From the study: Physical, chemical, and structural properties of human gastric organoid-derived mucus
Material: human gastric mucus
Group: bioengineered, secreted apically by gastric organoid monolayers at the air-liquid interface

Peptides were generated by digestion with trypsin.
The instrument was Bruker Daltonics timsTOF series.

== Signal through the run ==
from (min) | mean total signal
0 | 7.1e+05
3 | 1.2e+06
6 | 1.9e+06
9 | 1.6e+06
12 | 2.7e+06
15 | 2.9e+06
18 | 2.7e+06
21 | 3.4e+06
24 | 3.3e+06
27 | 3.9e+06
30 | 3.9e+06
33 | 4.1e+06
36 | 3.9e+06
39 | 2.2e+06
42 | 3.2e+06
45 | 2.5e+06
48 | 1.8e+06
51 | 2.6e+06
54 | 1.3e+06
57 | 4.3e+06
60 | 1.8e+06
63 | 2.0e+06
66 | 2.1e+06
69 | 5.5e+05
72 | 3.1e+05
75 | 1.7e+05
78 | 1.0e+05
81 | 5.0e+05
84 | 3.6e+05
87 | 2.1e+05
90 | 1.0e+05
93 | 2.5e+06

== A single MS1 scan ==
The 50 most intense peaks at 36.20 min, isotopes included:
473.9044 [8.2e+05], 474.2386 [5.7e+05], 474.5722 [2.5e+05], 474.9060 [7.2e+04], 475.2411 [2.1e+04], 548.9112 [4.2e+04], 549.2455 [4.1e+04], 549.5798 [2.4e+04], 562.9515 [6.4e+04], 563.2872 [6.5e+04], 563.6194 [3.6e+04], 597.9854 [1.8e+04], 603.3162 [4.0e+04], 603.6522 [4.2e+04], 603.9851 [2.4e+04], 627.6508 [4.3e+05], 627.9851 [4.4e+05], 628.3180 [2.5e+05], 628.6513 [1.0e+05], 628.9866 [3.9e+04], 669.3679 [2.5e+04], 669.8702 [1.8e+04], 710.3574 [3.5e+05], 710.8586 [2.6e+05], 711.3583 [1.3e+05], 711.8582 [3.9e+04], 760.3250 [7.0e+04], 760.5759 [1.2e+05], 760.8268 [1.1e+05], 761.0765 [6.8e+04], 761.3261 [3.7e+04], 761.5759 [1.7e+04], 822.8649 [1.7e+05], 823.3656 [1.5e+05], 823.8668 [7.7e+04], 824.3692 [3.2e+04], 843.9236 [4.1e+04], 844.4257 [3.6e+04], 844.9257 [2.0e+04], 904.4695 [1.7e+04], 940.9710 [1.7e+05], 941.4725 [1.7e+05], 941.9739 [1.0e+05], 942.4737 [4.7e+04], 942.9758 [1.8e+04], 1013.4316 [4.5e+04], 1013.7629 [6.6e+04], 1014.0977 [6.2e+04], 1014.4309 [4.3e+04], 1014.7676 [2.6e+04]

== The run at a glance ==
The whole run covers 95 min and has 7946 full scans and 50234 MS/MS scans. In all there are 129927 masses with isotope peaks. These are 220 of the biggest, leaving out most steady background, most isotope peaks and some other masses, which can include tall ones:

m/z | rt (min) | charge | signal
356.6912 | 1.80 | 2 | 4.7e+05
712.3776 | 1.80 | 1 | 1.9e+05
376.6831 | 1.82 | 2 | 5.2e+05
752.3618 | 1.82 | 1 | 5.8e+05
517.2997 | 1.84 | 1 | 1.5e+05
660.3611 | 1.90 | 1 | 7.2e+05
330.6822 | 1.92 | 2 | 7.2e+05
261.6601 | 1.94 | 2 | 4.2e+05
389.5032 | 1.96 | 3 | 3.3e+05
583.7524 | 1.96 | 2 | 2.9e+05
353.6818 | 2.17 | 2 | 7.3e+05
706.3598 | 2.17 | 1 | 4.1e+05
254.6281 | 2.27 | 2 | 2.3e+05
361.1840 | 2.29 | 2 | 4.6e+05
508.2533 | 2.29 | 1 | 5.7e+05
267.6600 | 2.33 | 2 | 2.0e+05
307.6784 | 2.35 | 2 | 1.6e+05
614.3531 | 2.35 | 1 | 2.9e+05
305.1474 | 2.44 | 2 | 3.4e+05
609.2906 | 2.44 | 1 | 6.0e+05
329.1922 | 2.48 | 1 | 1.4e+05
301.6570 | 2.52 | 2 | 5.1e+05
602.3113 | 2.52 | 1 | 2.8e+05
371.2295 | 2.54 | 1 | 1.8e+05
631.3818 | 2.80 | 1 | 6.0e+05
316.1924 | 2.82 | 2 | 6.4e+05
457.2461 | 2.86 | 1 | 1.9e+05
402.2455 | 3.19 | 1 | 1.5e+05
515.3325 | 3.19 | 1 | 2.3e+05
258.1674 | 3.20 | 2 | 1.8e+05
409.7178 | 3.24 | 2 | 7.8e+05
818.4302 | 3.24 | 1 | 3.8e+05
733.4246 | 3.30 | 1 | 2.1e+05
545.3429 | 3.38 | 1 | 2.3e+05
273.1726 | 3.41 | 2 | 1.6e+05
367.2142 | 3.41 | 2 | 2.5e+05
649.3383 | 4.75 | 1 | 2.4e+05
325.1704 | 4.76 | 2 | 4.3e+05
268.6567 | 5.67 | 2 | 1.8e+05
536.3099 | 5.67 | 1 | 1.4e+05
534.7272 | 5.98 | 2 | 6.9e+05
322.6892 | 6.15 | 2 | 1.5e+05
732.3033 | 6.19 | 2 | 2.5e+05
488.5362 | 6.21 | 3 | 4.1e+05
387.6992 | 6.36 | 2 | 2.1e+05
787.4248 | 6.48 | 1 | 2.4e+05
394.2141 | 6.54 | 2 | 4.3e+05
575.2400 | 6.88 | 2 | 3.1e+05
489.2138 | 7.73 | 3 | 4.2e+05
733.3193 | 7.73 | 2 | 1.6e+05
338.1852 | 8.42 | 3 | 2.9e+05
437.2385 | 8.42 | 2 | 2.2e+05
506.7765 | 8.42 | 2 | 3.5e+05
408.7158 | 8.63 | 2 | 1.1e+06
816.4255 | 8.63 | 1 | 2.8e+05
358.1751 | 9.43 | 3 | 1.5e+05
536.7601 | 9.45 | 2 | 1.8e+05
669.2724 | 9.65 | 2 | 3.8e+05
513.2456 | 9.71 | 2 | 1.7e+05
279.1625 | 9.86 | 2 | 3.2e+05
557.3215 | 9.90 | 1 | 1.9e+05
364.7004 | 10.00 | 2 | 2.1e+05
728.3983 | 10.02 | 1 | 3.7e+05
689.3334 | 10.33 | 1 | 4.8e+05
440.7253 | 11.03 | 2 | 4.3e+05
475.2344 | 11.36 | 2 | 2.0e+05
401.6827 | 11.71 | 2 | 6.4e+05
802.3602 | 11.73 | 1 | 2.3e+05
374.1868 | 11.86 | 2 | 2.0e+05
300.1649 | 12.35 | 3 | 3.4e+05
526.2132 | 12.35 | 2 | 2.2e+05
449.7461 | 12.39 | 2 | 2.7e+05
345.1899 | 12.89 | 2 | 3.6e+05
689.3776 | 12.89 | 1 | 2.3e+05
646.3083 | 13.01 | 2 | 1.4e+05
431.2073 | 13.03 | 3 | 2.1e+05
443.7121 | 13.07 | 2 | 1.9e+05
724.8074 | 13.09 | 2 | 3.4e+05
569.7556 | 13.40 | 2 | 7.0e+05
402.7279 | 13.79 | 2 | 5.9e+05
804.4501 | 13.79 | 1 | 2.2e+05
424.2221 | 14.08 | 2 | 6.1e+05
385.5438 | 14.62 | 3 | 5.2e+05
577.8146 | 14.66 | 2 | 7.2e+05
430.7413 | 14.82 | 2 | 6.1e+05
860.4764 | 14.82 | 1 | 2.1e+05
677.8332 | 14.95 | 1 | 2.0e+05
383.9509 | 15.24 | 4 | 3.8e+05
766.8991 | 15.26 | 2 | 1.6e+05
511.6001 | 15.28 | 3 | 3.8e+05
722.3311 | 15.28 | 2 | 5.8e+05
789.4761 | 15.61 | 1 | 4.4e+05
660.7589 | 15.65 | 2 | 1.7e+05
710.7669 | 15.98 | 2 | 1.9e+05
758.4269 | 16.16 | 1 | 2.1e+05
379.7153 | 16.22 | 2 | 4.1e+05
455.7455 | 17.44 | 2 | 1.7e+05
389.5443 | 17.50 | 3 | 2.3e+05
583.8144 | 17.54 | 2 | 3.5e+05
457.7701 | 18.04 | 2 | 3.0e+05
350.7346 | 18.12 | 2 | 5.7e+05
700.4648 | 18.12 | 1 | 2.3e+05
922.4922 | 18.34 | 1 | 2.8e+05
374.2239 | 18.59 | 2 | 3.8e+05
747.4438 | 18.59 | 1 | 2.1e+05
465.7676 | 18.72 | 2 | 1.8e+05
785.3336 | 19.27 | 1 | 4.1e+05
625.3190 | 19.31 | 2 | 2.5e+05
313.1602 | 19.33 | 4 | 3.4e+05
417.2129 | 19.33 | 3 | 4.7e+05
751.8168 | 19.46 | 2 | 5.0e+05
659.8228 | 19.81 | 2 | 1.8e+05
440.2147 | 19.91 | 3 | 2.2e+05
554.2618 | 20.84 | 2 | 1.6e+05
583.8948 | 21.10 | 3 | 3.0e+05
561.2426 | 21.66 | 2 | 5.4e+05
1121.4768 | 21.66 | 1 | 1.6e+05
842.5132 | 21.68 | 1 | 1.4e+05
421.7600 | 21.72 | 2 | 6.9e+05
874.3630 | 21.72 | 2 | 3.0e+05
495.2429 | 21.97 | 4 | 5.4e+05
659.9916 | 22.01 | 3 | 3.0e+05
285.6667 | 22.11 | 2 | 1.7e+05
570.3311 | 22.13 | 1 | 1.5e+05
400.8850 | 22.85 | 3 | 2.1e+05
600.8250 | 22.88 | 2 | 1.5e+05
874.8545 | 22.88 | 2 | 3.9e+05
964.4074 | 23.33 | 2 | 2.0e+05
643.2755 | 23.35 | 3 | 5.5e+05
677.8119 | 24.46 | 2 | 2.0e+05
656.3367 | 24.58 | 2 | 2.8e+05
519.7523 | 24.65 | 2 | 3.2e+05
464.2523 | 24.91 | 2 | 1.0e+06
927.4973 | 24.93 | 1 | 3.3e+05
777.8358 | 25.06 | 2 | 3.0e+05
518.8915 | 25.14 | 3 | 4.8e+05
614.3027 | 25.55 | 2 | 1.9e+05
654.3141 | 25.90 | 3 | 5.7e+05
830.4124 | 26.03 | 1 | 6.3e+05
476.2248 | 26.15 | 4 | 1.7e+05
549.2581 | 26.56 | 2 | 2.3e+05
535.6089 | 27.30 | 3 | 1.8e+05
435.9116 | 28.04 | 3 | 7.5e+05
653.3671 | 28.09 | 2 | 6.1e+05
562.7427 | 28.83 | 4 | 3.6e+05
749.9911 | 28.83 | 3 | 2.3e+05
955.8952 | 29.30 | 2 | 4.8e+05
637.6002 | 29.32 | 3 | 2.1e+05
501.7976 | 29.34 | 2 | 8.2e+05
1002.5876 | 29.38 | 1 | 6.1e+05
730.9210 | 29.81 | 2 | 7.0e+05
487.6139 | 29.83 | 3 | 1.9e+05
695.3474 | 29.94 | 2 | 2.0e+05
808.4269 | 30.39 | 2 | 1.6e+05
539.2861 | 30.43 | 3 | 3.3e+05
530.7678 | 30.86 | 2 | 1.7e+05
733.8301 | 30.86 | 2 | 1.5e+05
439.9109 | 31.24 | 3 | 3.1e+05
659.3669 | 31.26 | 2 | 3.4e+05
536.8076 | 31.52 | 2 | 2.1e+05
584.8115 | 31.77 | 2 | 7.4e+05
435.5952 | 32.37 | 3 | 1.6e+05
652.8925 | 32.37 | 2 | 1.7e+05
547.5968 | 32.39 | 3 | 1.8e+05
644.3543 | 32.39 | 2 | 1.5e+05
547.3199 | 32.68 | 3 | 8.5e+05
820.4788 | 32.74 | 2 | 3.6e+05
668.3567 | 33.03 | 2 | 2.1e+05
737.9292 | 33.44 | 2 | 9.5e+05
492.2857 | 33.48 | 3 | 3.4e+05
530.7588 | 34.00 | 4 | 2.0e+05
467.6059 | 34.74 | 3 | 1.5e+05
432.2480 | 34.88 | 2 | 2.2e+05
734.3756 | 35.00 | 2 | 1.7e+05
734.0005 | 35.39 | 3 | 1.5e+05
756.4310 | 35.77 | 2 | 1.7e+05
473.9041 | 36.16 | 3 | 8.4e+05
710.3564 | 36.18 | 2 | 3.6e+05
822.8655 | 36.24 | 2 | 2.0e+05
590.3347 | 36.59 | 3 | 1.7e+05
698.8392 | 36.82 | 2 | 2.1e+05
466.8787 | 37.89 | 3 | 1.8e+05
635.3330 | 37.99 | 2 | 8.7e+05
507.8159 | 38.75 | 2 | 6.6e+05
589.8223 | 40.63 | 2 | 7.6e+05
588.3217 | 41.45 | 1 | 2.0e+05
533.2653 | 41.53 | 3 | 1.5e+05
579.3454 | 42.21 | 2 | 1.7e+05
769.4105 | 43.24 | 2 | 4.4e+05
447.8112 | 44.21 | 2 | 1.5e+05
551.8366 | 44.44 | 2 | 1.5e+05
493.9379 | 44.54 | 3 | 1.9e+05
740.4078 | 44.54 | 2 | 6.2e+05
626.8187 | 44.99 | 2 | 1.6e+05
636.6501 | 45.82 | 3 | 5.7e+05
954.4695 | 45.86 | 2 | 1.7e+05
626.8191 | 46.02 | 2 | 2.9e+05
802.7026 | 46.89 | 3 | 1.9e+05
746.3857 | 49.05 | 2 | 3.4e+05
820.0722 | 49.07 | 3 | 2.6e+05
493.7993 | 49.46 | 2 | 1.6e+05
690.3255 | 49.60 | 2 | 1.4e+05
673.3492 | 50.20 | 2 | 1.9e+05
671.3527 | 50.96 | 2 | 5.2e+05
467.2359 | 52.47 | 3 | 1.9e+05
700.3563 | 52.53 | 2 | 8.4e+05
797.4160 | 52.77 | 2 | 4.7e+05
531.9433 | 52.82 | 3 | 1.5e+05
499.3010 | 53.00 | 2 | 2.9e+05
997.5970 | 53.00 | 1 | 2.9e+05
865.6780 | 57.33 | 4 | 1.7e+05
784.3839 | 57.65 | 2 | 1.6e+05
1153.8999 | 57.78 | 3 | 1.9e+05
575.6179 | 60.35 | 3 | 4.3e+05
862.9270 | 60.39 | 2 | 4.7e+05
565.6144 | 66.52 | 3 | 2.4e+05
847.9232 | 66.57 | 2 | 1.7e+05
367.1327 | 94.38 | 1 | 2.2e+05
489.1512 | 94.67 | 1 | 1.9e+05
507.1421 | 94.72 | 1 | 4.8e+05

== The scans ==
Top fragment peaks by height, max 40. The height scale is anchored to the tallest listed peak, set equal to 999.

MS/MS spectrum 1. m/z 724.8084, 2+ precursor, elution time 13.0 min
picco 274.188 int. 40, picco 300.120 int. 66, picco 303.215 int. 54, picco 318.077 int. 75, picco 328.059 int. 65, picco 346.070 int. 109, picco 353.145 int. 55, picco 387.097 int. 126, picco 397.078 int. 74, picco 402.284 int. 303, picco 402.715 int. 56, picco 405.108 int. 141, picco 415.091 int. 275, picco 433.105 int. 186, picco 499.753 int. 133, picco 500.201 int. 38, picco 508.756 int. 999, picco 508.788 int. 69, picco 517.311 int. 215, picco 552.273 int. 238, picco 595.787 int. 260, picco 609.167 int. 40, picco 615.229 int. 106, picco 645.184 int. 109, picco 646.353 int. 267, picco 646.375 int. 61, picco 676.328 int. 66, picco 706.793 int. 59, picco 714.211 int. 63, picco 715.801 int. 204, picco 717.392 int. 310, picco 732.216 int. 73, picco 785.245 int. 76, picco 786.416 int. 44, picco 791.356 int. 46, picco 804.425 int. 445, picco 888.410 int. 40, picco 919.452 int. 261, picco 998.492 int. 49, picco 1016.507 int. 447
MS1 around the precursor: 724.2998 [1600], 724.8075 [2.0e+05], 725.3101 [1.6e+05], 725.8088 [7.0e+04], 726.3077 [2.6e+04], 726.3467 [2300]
Assignments: y2 +RK (303.22), y3 +V (402.28), y4 +D (517.31), y5 +E (646.35), y6 +A (717.39), y7 +S (804.43), y7^2 (402.72), y8 +D (919.45), y9 +P (1016.51), y9^2 (508.76), y10^2 +S (552.27), y11^2 +S (595.79), b3 +C[Pyro-carbamidomethyl]DS (346.07), b4 +S (433.11), b6 +PD (645.18), b7 +S (732.22), y7-H2O (786.42), y9-H2O (998.49), y9-H2O^2 (499.75), b3-H2O (328.06), b4-H2O (415.09), b7-H2O (714.21), b8-H2O (785.25), a3 (318.08), a4 (405.11), precursor-H2O^2 (715.80), SPD internal (300.12), PDSAE internal (500.20), PDSAED internal (615.23)
Peptide matches:
1) C[Pyro-carbamidomethyl]DSSPDSAEDVRK (confidence 0.75)

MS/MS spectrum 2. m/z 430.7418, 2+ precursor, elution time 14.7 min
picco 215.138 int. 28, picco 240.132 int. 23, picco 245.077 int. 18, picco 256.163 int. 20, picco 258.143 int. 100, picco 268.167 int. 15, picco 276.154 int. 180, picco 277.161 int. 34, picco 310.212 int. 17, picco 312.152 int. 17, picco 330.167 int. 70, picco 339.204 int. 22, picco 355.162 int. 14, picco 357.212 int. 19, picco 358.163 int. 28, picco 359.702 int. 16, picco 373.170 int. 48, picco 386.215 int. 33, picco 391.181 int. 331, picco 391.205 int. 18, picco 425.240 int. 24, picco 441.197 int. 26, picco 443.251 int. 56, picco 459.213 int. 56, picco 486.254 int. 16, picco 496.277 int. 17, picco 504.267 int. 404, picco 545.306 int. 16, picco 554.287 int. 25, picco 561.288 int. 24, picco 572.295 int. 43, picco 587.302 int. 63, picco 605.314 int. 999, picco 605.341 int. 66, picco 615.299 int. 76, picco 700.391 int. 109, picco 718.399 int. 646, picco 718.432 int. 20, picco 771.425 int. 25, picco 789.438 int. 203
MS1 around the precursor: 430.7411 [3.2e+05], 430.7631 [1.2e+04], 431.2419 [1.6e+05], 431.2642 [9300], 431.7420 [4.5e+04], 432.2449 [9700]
Assignments: y2 +EK (276.15), y3 +D (391.18), y4 +I (504.27), y5 +T (605.31), y6 +L (718.40), y6^2 (359.70), y7 +A (789.44), b3 +AAL (256.16), b4 +T (357.21), y2-H2O (258.14), y3-H2O (373.17), y4-H2O (486.25), y5-H2O (587.30), y6-H2O (700.39), y7-H2O (771.43), y7-H2O^2 (386.22), b4-H2O (339.20), LT internal (215.14), DE internal (245.08), TID internal (330.17), IDE internal (358.16), LTID internal (443.25)
Peptide matches:
1) AALTIDEK (confidence 0.99)

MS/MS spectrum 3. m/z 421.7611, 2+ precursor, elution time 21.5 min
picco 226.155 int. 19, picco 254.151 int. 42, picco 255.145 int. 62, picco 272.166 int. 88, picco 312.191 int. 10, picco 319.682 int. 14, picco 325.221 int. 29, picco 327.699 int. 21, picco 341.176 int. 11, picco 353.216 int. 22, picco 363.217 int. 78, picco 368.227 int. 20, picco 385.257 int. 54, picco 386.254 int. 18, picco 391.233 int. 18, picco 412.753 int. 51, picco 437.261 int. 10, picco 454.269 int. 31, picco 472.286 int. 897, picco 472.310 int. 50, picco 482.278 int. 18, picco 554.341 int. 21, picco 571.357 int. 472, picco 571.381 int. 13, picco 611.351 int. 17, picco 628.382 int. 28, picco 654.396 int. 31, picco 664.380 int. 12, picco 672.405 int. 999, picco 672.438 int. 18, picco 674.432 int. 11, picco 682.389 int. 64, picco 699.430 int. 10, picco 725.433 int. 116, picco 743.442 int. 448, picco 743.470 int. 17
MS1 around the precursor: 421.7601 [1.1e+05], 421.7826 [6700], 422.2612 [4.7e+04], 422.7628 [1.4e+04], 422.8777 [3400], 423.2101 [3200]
Assignments: y3 +LPR (385.26), y4 +S (472.29), y5 +V (571.36), y6 +T (672.41), y7 +A (743.44), y2-NH3 (255.15), y3-NH3 (368.23), y6-H2O (654.40), y6-H2O^2 (327.70), y7-H2O (725.43), y7-H2O^2 (363.22), b3-H2O (254.15), b4-H2O (353.22), precursor-H2O^2 (412.75)
Peptide matches:
1) VATVSLPR (confidence 0.99)

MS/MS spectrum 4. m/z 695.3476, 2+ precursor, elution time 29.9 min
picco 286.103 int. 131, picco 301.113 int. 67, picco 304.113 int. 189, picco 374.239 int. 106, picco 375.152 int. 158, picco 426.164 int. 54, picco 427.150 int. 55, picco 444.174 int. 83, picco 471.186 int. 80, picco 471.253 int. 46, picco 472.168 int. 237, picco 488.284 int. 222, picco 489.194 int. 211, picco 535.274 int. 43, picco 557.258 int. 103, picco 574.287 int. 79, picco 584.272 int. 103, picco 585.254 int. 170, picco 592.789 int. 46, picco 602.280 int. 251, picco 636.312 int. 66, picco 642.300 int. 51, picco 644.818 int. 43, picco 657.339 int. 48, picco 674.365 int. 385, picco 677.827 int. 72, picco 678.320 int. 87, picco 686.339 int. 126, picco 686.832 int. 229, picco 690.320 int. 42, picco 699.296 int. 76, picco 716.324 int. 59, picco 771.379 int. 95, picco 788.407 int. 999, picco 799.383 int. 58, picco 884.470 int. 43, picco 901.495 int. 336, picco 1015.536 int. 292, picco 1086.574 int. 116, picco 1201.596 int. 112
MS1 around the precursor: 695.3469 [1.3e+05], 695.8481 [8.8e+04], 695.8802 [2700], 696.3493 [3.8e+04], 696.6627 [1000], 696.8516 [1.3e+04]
Assignments: y3 +NLK (374.24), y4 +N (488.28), y5 +W (674.37), y6 +N (788.41), y7 +I (901.50), y8 +N (1015.54), y9 +A (1086.57), y10 +D (1201.60), y11^2 +S (644.82), b3 +TSD (304.11), b4 +A (375.15), b5 +N (489.19), b6 +I (602.28), b7 +N (716.32), y4-NH3 (471.25), y5-NH3 (657.34), y6-NH3 (771.38), y7-NH3 (884.47), y9-NH3^2 (535.27), y10-NH3^2 (592.79), y11-NH3^2 (636.31), b3-H2O (286.10), b5-H2O (471.19), b5-NH3 (472.17), b6-H2O (584.27), b6-NH3 (585.25), b7-NH3 (699.30), a6 (574.29), precursor-H2O^2 (686.34), precursor-NH3^2 (686.83), DAN internal (301.11)
Peptide matches:
1) TSDANINWNNLK (confidence 0.99)

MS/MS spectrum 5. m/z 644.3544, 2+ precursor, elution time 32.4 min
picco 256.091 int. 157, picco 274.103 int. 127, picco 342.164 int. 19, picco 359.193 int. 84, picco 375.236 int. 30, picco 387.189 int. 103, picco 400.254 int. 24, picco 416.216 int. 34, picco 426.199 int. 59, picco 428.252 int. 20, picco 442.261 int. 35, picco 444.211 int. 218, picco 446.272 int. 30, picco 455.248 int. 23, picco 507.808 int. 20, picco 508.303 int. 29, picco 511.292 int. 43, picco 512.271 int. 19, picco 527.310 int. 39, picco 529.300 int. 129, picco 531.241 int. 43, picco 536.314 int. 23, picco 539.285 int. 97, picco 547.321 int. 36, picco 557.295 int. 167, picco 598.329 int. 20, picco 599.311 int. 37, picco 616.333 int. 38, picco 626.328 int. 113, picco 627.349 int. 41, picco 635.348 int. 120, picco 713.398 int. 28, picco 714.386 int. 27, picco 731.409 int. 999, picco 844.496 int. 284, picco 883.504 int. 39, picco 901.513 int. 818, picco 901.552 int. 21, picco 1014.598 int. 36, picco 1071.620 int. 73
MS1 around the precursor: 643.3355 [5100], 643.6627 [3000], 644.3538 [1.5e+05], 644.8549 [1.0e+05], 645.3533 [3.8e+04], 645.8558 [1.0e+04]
Assignments: y3 +SLR (375.24), y4 +A (446.27), y5 +T (547.32), y7 +SP (731.41), y8 +L (844.50), y9 +G (901.51), y10 +L (1014.60), y11 +G (1071.62), y11^2 (536.31), b3 +DTG (274.10), b4 +L (387.19), b5 +G (444.21), b6 +L (557.30), y6-NH3 (627.35), y7-H2O (713.40), y7-NH3 (714.39), y9-H2O (883.50), y11-H2O^2 (527.31), b3-H2O (256.09), b5-H2O (426.20), b6-H2O (539.29), a4 (359.19), a5 (416.22), a6 (529.30), precursor-H2O^2 (635.35)
Peptide matches:
1) DTGLGLSPTASLR (confidence 0.99)

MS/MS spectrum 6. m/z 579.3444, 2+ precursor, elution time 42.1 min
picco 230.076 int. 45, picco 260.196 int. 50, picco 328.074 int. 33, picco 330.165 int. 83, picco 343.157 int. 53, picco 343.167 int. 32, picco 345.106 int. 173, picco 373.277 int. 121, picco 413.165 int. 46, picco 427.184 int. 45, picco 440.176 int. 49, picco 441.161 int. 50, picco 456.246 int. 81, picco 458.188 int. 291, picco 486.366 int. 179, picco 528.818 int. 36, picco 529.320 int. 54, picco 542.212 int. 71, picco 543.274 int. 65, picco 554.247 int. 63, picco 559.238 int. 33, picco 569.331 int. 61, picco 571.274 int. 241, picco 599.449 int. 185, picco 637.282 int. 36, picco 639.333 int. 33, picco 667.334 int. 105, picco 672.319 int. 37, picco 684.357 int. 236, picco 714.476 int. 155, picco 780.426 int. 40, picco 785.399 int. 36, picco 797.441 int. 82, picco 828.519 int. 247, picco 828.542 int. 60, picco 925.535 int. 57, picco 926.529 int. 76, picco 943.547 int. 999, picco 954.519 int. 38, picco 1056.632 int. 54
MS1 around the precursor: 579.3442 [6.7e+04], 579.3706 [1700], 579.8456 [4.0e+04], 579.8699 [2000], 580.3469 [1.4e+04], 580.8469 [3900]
Assignments: y2 +IK (260.20), y3 +L (373.28), y4 +L (486.37), y5 +I (599.45), y6 +D (714.48), y7 +N (828.52), y8 +D (943.55), y9 +L (1056.63), y9^2 (528.82), b3 +TLD (330.17), b5 +ND (559.24), b6 +I (672.32), b7 +L (785.40), y8-H2O (925.54), y8-NH3 (926.53), b4-NH3 (427.18), b5-NH3 (542.21), DN internal (230.08), DND internal (345.11), NDIL internal (456.25), LDND internal (458.19)
Peptide matches:
1) TLDNDILLIK (confidence 0.99)

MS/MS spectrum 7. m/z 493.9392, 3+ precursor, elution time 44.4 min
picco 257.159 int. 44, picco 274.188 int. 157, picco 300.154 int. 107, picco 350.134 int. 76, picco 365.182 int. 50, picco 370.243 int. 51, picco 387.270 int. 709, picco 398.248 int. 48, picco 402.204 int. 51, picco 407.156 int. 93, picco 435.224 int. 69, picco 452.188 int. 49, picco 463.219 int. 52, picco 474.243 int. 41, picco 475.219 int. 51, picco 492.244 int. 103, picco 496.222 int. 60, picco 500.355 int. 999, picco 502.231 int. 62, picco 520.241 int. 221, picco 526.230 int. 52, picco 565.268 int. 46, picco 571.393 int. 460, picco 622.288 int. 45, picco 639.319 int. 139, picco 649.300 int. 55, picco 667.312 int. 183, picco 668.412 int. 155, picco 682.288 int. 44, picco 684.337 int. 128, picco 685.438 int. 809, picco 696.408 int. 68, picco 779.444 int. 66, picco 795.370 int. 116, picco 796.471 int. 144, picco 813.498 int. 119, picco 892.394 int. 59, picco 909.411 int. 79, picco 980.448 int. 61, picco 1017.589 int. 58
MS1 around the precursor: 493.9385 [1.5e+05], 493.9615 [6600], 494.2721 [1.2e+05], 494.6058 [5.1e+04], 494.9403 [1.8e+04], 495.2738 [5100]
Assignments: y2 +VR (274.19), y3 +I (387.27), y4 +L (500.36), y5 +A (571.39), y6 +N (685.44), y7 +Q (813.50), y9 +GF (1017.59), b3 +LGE (300.15), b4 +Y (463.22), b5 +G (520.24), b6 +F (667.31), b7 +Q (795.37), b8 +N (909.41), b9 +A (980.45), y2-NH3 (257.16), y3-NH3 (370.24), y6-NH3 (668.41), y7-NH3 (796.47), b5-H2O (502.23), b6-H2O (649.30), b8-NH3 (892.39), a4 (435.22), a5 (492.24), a6 (639.32), GEY internal (350.13), GEYG internal (407.16), YGFQ internal (496.22)
Peptide matches:
1) LGEYGFQNALIVR (confidence 0.99)

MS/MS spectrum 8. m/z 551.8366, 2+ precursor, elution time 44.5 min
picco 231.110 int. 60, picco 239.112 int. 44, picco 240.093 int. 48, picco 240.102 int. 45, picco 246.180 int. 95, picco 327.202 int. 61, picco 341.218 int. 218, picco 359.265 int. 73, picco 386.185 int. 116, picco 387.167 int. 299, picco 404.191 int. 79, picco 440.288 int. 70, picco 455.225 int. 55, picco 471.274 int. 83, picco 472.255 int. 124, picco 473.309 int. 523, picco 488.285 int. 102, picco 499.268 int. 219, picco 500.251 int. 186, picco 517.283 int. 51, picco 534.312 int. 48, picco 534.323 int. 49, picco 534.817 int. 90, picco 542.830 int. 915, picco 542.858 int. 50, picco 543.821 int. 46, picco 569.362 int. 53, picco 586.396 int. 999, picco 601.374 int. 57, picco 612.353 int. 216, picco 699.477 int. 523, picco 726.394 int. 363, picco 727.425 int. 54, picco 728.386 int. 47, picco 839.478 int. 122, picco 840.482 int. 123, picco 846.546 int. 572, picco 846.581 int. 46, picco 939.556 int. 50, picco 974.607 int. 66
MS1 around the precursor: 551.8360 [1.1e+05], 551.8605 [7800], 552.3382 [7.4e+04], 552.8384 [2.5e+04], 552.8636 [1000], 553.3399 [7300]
Assignments: y2 +VK (246.18), y3 +L (359.27), y4 +N (473.31), y5 +I (586.40), y6 +L (699.48), y7 +F (846.55), y8 +Q (974.61), b3 +QQF (404.19), b4 +L (517.28), y5-NH3 (569.36), b2-H2O (239.11), b2-NH3 (240.10), b3-H2O (386.19), b3-NH3 (387.17), b4-H2O (499.27), b4-NH3 (500.25), b5-H2O (612.35), b6-H2O (726.39), b7-H2O (839.48), precursor-H2O^2 (542.83), NLV internal (327.20), LIN internal (341.22), INLV internal (440.29), FLIN internal (488.29), b7-H2O+i (840.48)
Peptide matches:
1) QQFLINLVK (confidence 0.99)

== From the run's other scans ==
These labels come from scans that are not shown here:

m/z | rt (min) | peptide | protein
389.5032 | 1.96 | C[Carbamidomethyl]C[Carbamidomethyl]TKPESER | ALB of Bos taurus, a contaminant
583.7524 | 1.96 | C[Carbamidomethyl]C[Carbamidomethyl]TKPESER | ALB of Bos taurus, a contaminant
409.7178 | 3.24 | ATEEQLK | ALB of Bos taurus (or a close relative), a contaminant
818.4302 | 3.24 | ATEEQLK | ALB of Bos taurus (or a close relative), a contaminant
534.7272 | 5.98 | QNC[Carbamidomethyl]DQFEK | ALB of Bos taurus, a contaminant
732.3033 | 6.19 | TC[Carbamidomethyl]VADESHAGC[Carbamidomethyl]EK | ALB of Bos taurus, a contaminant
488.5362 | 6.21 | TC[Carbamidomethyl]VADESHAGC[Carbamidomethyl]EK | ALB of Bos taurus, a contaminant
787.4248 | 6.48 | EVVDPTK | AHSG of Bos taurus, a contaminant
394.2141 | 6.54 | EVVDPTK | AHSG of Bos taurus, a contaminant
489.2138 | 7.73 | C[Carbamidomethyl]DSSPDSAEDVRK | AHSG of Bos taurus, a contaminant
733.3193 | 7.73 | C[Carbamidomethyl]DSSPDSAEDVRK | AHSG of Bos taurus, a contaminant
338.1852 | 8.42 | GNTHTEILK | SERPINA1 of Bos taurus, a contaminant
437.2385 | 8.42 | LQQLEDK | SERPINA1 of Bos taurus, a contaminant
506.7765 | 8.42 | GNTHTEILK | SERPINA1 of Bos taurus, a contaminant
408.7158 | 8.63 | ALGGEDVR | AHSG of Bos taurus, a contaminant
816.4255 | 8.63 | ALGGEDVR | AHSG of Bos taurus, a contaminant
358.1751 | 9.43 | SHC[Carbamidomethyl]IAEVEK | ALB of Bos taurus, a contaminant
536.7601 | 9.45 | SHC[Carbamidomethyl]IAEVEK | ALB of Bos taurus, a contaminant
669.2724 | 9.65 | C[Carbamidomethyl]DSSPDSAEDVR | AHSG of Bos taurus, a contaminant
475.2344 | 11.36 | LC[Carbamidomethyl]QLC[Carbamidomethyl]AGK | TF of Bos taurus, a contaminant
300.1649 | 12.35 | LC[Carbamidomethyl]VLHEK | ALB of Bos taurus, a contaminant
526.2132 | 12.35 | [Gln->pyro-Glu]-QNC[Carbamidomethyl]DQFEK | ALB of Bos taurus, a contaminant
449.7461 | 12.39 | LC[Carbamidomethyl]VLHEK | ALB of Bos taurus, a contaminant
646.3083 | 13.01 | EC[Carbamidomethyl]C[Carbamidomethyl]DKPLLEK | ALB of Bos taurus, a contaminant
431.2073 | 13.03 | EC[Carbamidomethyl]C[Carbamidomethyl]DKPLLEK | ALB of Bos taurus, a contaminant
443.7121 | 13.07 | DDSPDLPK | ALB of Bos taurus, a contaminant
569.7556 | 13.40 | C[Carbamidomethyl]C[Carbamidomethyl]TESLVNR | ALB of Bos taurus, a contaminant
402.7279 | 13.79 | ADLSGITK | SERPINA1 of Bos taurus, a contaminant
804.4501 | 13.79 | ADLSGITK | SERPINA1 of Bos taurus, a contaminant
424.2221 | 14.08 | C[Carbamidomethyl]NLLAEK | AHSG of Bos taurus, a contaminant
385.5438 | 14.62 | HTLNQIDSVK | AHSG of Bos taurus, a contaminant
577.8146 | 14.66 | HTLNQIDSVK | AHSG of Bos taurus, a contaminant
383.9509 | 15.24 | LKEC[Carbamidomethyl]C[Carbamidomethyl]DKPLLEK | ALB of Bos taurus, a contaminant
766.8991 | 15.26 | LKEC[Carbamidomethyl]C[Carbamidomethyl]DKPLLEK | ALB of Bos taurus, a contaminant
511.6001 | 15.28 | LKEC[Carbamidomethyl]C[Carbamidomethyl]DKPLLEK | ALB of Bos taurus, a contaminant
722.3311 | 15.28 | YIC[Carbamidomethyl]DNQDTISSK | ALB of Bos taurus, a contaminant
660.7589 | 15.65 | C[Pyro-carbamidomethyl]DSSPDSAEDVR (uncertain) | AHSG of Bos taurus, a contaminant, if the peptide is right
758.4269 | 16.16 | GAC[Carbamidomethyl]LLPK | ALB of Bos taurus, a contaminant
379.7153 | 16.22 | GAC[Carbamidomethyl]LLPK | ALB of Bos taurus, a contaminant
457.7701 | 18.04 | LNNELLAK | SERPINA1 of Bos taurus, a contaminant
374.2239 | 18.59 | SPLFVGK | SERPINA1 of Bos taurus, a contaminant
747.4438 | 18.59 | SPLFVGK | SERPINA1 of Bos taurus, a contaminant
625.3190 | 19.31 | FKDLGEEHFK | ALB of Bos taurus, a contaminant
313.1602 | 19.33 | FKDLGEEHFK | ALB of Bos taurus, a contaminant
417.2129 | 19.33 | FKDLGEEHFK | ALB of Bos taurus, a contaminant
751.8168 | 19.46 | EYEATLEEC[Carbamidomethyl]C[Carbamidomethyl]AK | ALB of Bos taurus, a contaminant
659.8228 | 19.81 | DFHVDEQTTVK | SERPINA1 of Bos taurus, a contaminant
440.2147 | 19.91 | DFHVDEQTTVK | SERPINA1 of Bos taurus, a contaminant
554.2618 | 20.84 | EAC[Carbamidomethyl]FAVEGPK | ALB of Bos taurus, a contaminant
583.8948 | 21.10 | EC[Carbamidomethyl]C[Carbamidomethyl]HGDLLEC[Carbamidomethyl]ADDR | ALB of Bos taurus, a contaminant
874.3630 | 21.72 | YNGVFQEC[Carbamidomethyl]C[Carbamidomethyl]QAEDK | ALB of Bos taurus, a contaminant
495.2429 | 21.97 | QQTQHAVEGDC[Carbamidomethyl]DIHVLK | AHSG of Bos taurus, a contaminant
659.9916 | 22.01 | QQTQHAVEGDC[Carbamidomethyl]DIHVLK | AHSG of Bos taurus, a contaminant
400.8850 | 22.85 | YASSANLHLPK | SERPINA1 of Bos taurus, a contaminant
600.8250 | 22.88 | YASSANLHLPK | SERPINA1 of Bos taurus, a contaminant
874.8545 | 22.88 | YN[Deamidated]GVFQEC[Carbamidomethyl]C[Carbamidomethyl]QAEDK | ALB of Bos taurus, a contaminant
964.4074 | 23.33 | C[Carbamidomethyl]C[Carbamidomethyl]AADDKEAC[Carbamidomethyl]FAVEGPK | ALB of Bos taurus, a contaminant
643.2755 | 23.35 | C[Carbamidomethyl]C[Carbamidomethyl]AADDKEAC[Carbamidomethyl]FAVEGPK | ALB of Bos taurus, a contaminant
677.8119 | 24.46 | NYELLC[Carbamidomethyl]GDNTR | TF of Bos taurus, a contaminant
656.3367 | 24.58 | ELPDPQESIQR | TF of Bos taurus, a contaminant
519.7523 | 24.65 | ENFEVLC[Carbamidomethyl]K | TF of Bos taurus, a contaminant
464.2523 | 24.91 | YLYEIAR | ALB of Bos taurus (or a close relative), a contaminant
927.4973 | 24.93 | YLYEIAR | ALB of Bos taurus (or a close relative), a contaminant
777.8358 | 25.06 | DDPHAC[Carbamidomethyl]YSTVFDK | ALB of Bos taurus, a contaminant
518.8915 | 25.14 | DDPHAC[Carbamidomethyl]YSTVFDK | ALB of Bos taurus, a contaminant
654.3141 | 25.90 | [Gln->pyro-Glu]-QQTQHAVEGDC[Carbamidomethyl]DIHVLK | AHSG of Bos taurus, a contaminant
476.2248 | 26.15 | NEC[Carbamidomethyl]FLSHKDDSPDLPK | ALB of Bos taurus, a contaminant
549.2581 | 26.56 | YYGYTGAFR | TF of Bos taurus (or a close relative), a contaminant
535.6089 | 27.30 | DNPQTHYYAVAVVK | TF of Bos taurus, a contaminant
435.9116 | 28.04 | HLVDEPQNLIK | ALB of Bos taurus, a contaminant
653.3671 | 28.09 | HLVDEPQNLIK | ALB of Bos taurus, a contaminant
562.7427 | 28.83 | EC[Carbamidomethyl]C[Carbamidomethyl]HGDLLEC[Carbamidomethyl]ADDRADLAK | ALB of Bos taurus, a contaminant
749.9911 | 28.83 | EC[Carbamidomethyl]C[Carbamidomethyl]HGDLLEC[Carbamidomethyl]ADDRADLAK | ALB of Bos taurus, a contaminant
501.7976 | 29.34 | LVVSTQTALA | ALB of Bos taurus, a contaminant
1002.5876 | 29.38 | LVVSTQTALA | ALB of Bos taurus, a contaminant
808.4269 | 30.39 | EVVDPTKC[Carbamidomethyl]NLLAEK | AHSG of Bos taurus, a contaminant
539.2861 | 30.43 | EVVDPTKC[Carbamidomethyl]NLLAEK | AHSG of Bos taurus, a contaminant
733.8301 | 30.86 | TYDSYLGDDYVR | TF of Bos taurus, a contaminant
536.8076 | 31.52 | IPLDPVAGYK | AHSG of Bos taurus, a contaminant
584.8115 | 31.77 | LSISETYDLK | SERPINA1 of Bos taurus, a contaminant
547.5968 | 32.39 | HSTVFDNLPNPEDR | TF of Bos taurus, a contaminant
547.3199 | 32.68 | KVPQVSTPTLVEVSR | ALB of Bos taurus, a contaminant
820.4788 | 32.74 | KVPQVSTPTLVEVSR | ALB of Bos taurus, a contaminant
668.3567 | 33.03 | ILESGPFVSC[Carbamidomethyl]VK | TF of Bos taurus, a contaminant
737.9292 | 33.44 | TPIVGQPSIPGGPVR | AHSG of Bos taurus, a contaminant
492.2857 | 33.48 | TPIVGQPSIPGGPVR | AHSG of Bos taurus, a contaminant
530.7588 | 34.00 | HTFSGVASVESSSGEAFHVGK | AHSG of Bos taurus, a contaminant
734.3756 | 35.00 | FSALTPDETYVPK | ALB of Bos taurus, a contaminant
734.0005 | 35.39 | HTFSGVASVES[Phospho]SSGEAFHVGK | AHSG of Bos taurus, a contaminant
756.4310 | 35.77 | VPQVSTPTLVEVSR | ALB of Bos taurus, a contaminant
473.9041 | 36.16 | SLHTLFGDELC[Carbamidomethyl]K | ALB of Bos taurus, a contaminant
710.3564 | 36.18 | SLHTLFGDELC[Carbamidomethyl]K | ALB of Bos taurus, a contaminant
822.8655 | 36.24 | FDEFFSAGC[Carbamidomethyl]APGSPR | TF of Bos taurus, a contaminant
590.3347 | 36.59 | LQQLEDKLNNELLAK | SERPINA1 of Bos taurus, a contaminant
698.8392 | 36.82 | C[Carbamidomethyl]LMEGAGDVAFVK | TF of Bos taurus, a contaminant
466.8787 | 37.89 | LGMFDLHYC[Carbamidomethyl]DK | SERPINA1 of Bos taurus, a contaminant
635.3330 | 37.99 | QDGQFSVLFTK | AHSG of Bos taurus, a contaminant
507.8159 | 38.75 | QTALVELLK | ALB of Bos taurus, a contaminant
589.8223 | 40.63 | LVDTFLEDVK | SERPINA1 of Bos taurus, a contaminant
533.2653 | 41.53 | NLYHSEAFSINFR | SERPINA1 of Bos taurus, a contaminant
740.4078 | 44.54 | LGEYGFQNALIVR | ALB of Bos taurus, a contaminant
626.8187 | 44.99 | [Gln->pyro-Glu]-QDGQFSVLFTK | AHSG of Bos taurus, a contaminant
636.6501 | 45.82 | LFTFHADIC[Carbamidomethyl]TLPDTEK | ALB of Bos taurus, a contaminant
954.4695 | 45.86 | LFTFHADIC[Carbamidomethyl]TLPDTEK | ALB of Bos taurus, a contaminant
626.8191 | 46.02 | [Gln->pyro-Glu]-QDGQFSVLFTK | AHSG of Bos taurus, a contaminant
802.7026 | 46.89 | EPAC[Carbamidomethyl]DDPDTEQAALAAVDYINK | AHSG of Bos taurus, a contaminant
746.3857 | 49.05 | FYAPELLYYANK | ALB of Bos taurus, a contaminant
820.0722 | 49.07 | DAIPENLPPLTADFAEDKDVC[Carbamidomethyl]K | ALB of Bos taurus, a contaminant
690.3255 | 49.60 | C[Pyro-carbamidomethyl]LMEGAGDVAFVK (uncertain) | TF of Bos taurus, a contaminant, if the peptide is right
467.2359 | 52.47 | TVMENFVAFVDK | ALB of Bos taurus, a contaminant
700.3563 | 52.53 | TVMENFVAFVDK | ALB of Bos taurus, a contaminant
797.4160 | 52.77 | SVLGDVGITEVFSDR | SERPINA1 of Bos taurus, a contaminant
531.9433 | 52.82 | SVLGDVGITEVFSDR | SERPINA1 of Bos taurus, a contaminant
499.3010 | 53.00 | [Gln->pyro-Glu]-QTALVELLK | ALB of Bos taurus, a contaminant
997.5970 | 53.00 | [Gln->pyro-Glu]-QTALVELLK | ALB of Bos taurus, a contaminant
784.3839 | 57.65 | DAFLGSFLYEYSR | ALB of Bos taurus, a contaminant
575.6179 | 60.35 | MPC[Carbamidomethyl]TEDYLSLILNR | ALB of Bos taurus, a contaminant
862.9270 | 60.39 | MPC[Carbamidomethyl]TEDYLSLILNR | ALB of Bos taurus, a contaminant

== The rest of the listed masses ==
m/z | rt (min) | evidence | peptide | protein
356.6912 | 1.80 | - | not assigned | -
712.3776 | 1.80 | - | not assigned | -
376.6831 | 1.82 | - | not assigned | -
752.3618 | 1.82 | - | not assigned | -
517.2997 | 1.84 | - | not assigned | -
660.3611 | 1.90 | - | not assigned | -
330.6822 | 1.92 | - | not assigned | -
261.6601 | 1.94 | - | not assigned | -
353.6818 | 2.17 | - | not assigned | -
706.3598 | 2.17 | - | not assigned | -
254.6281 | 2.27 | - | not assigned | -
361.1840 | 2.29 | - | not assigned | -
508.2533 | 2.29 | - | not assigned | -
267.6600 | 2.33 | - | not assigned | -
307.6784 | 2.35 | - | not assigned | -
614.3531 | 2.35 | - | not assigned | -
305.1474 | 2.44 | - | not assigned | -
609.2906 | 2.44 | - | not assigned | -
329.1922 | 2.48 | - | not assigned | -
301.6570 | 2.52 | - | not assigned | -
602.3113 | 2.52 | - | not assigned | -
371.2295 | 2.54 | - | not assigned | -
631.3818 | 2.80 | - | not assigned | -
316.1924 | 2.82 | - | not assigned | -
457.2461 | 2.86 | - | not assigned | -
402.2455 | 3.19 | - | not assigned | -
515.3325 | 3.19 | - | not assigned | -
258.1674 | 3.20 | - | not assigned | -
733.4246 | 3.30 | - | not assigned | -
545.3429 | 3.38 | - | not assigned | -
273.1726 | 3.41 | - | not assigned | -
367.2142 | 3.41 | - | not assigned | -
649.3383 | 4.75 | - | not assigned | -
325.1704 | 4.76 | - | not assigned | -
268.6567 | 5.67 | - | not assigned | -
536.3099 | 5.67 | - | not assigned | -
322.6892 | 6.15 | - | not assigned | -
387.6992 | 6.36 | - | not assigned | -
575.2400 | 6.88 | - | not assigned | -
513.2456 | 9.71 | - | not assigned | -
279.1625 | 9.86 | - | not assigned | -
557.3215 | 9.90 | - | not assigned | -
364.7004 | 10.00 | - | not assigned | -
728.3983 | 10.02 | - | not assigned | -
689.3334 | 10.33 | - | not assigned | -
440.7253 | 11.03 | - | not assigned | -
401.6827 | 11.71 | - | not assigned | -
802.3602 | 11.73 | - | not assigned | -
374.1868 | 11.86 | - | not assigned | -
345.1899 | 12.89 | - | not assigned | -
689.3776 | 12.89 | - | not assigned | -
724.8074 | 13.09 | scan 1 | C[Pyro-carbamidomethyl]DSSPDSAEDVRK (uncertain) | AHSG of Bos taurus, a contaminant, if the peptide is right
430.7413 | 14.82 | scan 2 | AALTIDEK | SERPINA1 of Bos taurus, a contaminant
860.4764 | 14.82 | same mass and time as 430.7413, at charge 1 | AALTIDEK | SERPINA1 of Bos taurus, a contaminant
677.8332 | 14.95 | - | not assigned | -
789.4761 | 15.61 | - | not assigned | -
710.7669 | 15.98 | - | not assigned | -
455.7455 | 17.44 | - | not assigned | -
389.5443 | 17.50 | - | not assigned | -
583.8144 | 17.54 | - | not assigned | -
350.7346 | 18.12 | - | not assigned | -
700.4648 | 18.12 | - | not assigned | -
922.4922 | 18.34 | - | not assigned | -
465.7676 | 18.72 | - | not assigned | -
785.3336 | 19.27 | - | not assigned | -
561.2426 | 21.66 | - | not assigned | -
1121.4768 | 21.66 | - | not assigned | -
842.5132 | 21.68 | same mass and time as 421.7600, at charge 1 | VATVSLPR | Trypsin (P00761)
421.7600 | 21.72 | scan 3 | VATVSLPR | Trypsin (P00761)
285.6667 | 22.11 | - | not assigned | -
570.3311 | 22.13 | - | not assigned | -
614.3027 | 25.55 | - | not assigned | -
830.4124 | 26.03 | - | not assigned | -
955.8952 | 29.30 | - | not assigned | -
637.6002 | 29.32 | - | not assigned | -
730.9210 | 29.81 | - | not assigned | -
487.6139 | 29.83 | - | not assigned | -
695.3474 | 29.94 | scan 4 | TSDANINWNNLK | TF of Bos taurus, a contaminant
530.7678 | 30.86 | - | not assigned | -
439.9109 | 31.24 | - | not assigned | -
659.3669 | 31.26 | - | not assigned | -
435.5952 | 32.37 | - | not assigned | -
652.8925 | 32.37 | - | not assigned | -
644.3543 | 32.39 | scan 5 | DTGLGLSPTASLR | A2M of Bos taurus, a contaminant
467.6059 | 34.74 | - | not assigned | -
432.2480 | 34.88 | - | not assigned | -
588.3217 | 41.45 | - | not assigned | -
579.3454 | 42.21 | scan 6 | TLDNDILLIK | PRSS2
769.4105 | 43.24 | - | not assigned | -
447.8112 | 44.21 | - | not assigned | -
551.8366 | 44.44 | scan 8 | QQFLINLVK | AFP
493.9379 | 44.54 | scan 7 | LGEYGFQNALIVR | ALB of Bos taurus, a contaminant
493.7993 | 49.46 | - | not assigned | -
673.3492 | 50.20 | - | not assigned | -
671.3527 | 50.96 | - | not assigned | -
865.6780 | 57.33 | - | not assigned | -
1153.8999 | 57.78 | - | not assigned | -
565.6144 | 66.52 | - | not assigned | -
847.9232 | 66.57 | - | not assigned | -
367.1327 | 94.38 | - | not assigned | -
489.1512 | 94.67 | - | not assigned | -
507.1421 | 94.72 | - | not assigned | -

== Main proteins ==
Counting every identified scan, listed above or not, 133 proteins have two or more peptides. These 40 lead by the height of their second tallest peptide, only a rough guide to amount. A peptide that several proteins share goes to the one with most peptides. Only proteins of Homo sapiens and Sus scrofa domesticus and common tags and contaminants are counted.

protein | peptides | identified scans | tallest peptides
Albumin (ALB, P02769, Bos taurus), a common contaminant | 159 | 1928 | 1.1e+06 1.0e+06 9.6e+05
Alpha-2-HS-glycoprotein (AHSG, P12763, Bos taurus), a common contaminant | 55 | 1110 | 1.1e+06 9.5e+05 8.7e+05
Alpha-1-antiproteinase (SERPINA1, P34955, Bos taurus), a common contaminant | 56 | 515 | 7.6e+05 7.4e+05 6.1e+05
Serotransferrin (TF, Q29443, Bos taurus), a common contaminant | 86 | 802 | 3.2e+05 2.8e+05 2.3e+05
Alpha-fetoprotein (AFP, Q8MJ76, Sus scrofa) | 11 | 37 | 1.5e+05 1.4e+05 1.1e+05
Alpha-2-macroglobulin (A2M, Q7SIH1, Bos taurus), a common contaminant | 90 | 584 | 1.5e+05 1.2e+05 1.1e+05
Vitamin D-binding protein (GC, Q3MHN5, Bos taurus), a common contaminant | 35 | 193 | 1.9e+05 1.1e+05 9.9e+04
Transthyretin (TTR, O46375, Bos taurus), a common contaminant | 12 | 60 | 1.1e+05 1.1e+05 4.2e+04
Trypsin-2 (PRSS2, P07478) | 7 | 54 | 1.7e+05 7.5e+04 5.4e+04
Lysozyme C (LYZ, P61626) | 12 | 62 | 1.0e+05 6.9e+04 6.2e+04
Olfactomedin-4 (OLFM4, Q6UX06) | 22 | 93 | 6.7e+04 6.3e+04 4.2e+04
BPI fold-containing family B member 1 (BPIFB1, Q8TDL5) | 21 | 100 | 6.4e+04 6.0e+04 5.7e+04
Apolipoprotein A-I (APOA1, P15497, Bos taurus), a common contaminant | 26 | 88 | 8.4e+04 5.0e+04 4.6e+04
Polymeric immunoglobulin receptor (PIGR, P01833) | 30 | 128 | 6.1e+04 4.8e+04 4.3e+04
Galectin-3-binding protein (LGALS3BP, Q08380) | 18 | 67 | 6.7e+04 4.7e+04 1.9e+04
Complement C3 (C3, Q2UVX4, Bos taurus), a common contaminant | 86 | 281 | 4.6e+04 4.5e+04 3.8e+04
Hemoglobin fetal subunit beta (P02081, Bos taurus), a common contaminant | 15 | 62 | 4.6e+04 4.4e+04 3.5e+04
Keratin, type II cytoskeletal 1 (KRT1, P04264), a common contaminant | 31 | 78 | 5.1e+04 4.3e+04 3.8e+04
Inter-alpha-trypsin inhibitor heavy chain H2 (ITIH2, P19823) | 8 | 25 | 6.1e+04 3.8e+04 3.0e+04
Antithrombin-III (SERPINC1, P41361, Bos taurus), a common contaminant | 28 | 93 | 5.6e+04 3.5e+04 3.3e+04
Serpin domain-containing protein (LOC100156325, A0A287BH21, Sus scrofa) | 2 | 12 | 1.3e+05 3.5e+04
Hemoglobin subunit alpha (HBA, P01966, Bos taurus), a common contaminant | 10 | 60 | 3.9e+04 3.3e+04 2.8e+04
Gastricsin (PGC, P20142) | 2 | 7 | 3.6e+04 3.2e+04
Serine protease 1 (PRSS1, P07477) | 11 | 61 | 1.2e+05 2.9e+04 2.1e+04
Keratin, type I cytoskeletal 10 (KRT10, P13645), a common contaminant | 25 | 86 | 4.1e+04 2.8e+04 2.1e+04
Trypsin (P00761, Sus scrofa) | 7 | 22 | 6.9e+05 2.8e+04 2.8e+04
Beta-2-glycoprotein 1 (APOH, A0A8D1VIU0, Sus scrofa) | 6 | 20 | 5.0e+04 2.5e+04 9700
Inter-alpha-trypsin inhibitor heavy chain H4 (ITIH4, Q3T052, Bos taurus), a common contaminant | 32 | 112 | 3.3e+04 2.4e+04 2.0e+04
Mucin-1 (MUC1, P15941) | 10 | 25 | 2.3e+04 2.3e+04 1.2e+04
Neutrophil gelatinase-associated lipocalin (LCN2, P80188) | 10 | 39 | 3.1e+04 2.2e+04 1.6e+04
Actin, cytoplasmic 2 (ACTG1, P63261) | 19 | 59 | 2.8e+04 2.1e+04 1.8e+04
Mucin-5AC (MUC5AC, P98088) | 55 | 103 | 2.4e+04 2.0e+04 1.7e+04
Alpha-1-antitrypsin (SERPINA1, P01009) | 19 | 62 | 2.1e+04 1.9e+04 1.7e+04
Intelectin-1 (ITLN1, Q8WWA0) | 15 | 50 | 3.4e+04 1.7e+04 1.7e+04
Inter-alpha-trypsin inhibitor heavy chain H3 (ITIH3, A0A8D1VC03, Sus scrofa) | 11 | 32 | 2.2e+04 1.6e+04 1.5e+04
Plasminogen (PLG, P06867, Sus scrofa) | 6 | 14 | 2.7e+04 1.6e+04 1.3e+04
Serpin family F member 2 (SERPINF2, A0A4X1U3Z8, Sus scrofa) | 4 | 12 | 1.7e+04 1.6e+04 1.2e+04
Keratin, type II cytoskeletal 2 epidermal (KRT2, P35908), a common contaminant | 22 | 41 | 1.8e+04 1.5e+04 1.2e+04
Lithostathine-1-alpha (REG1A, P05451) | 9 | 31 | 2.8e+04 1.5e+04 1.4e+04
Inter-alpha-trypsin inhibitor heavy chain H2 (ITIH2, O02668, Sus scrofa) | 3 | 5 | 1.9e+04 1.5e+04 2200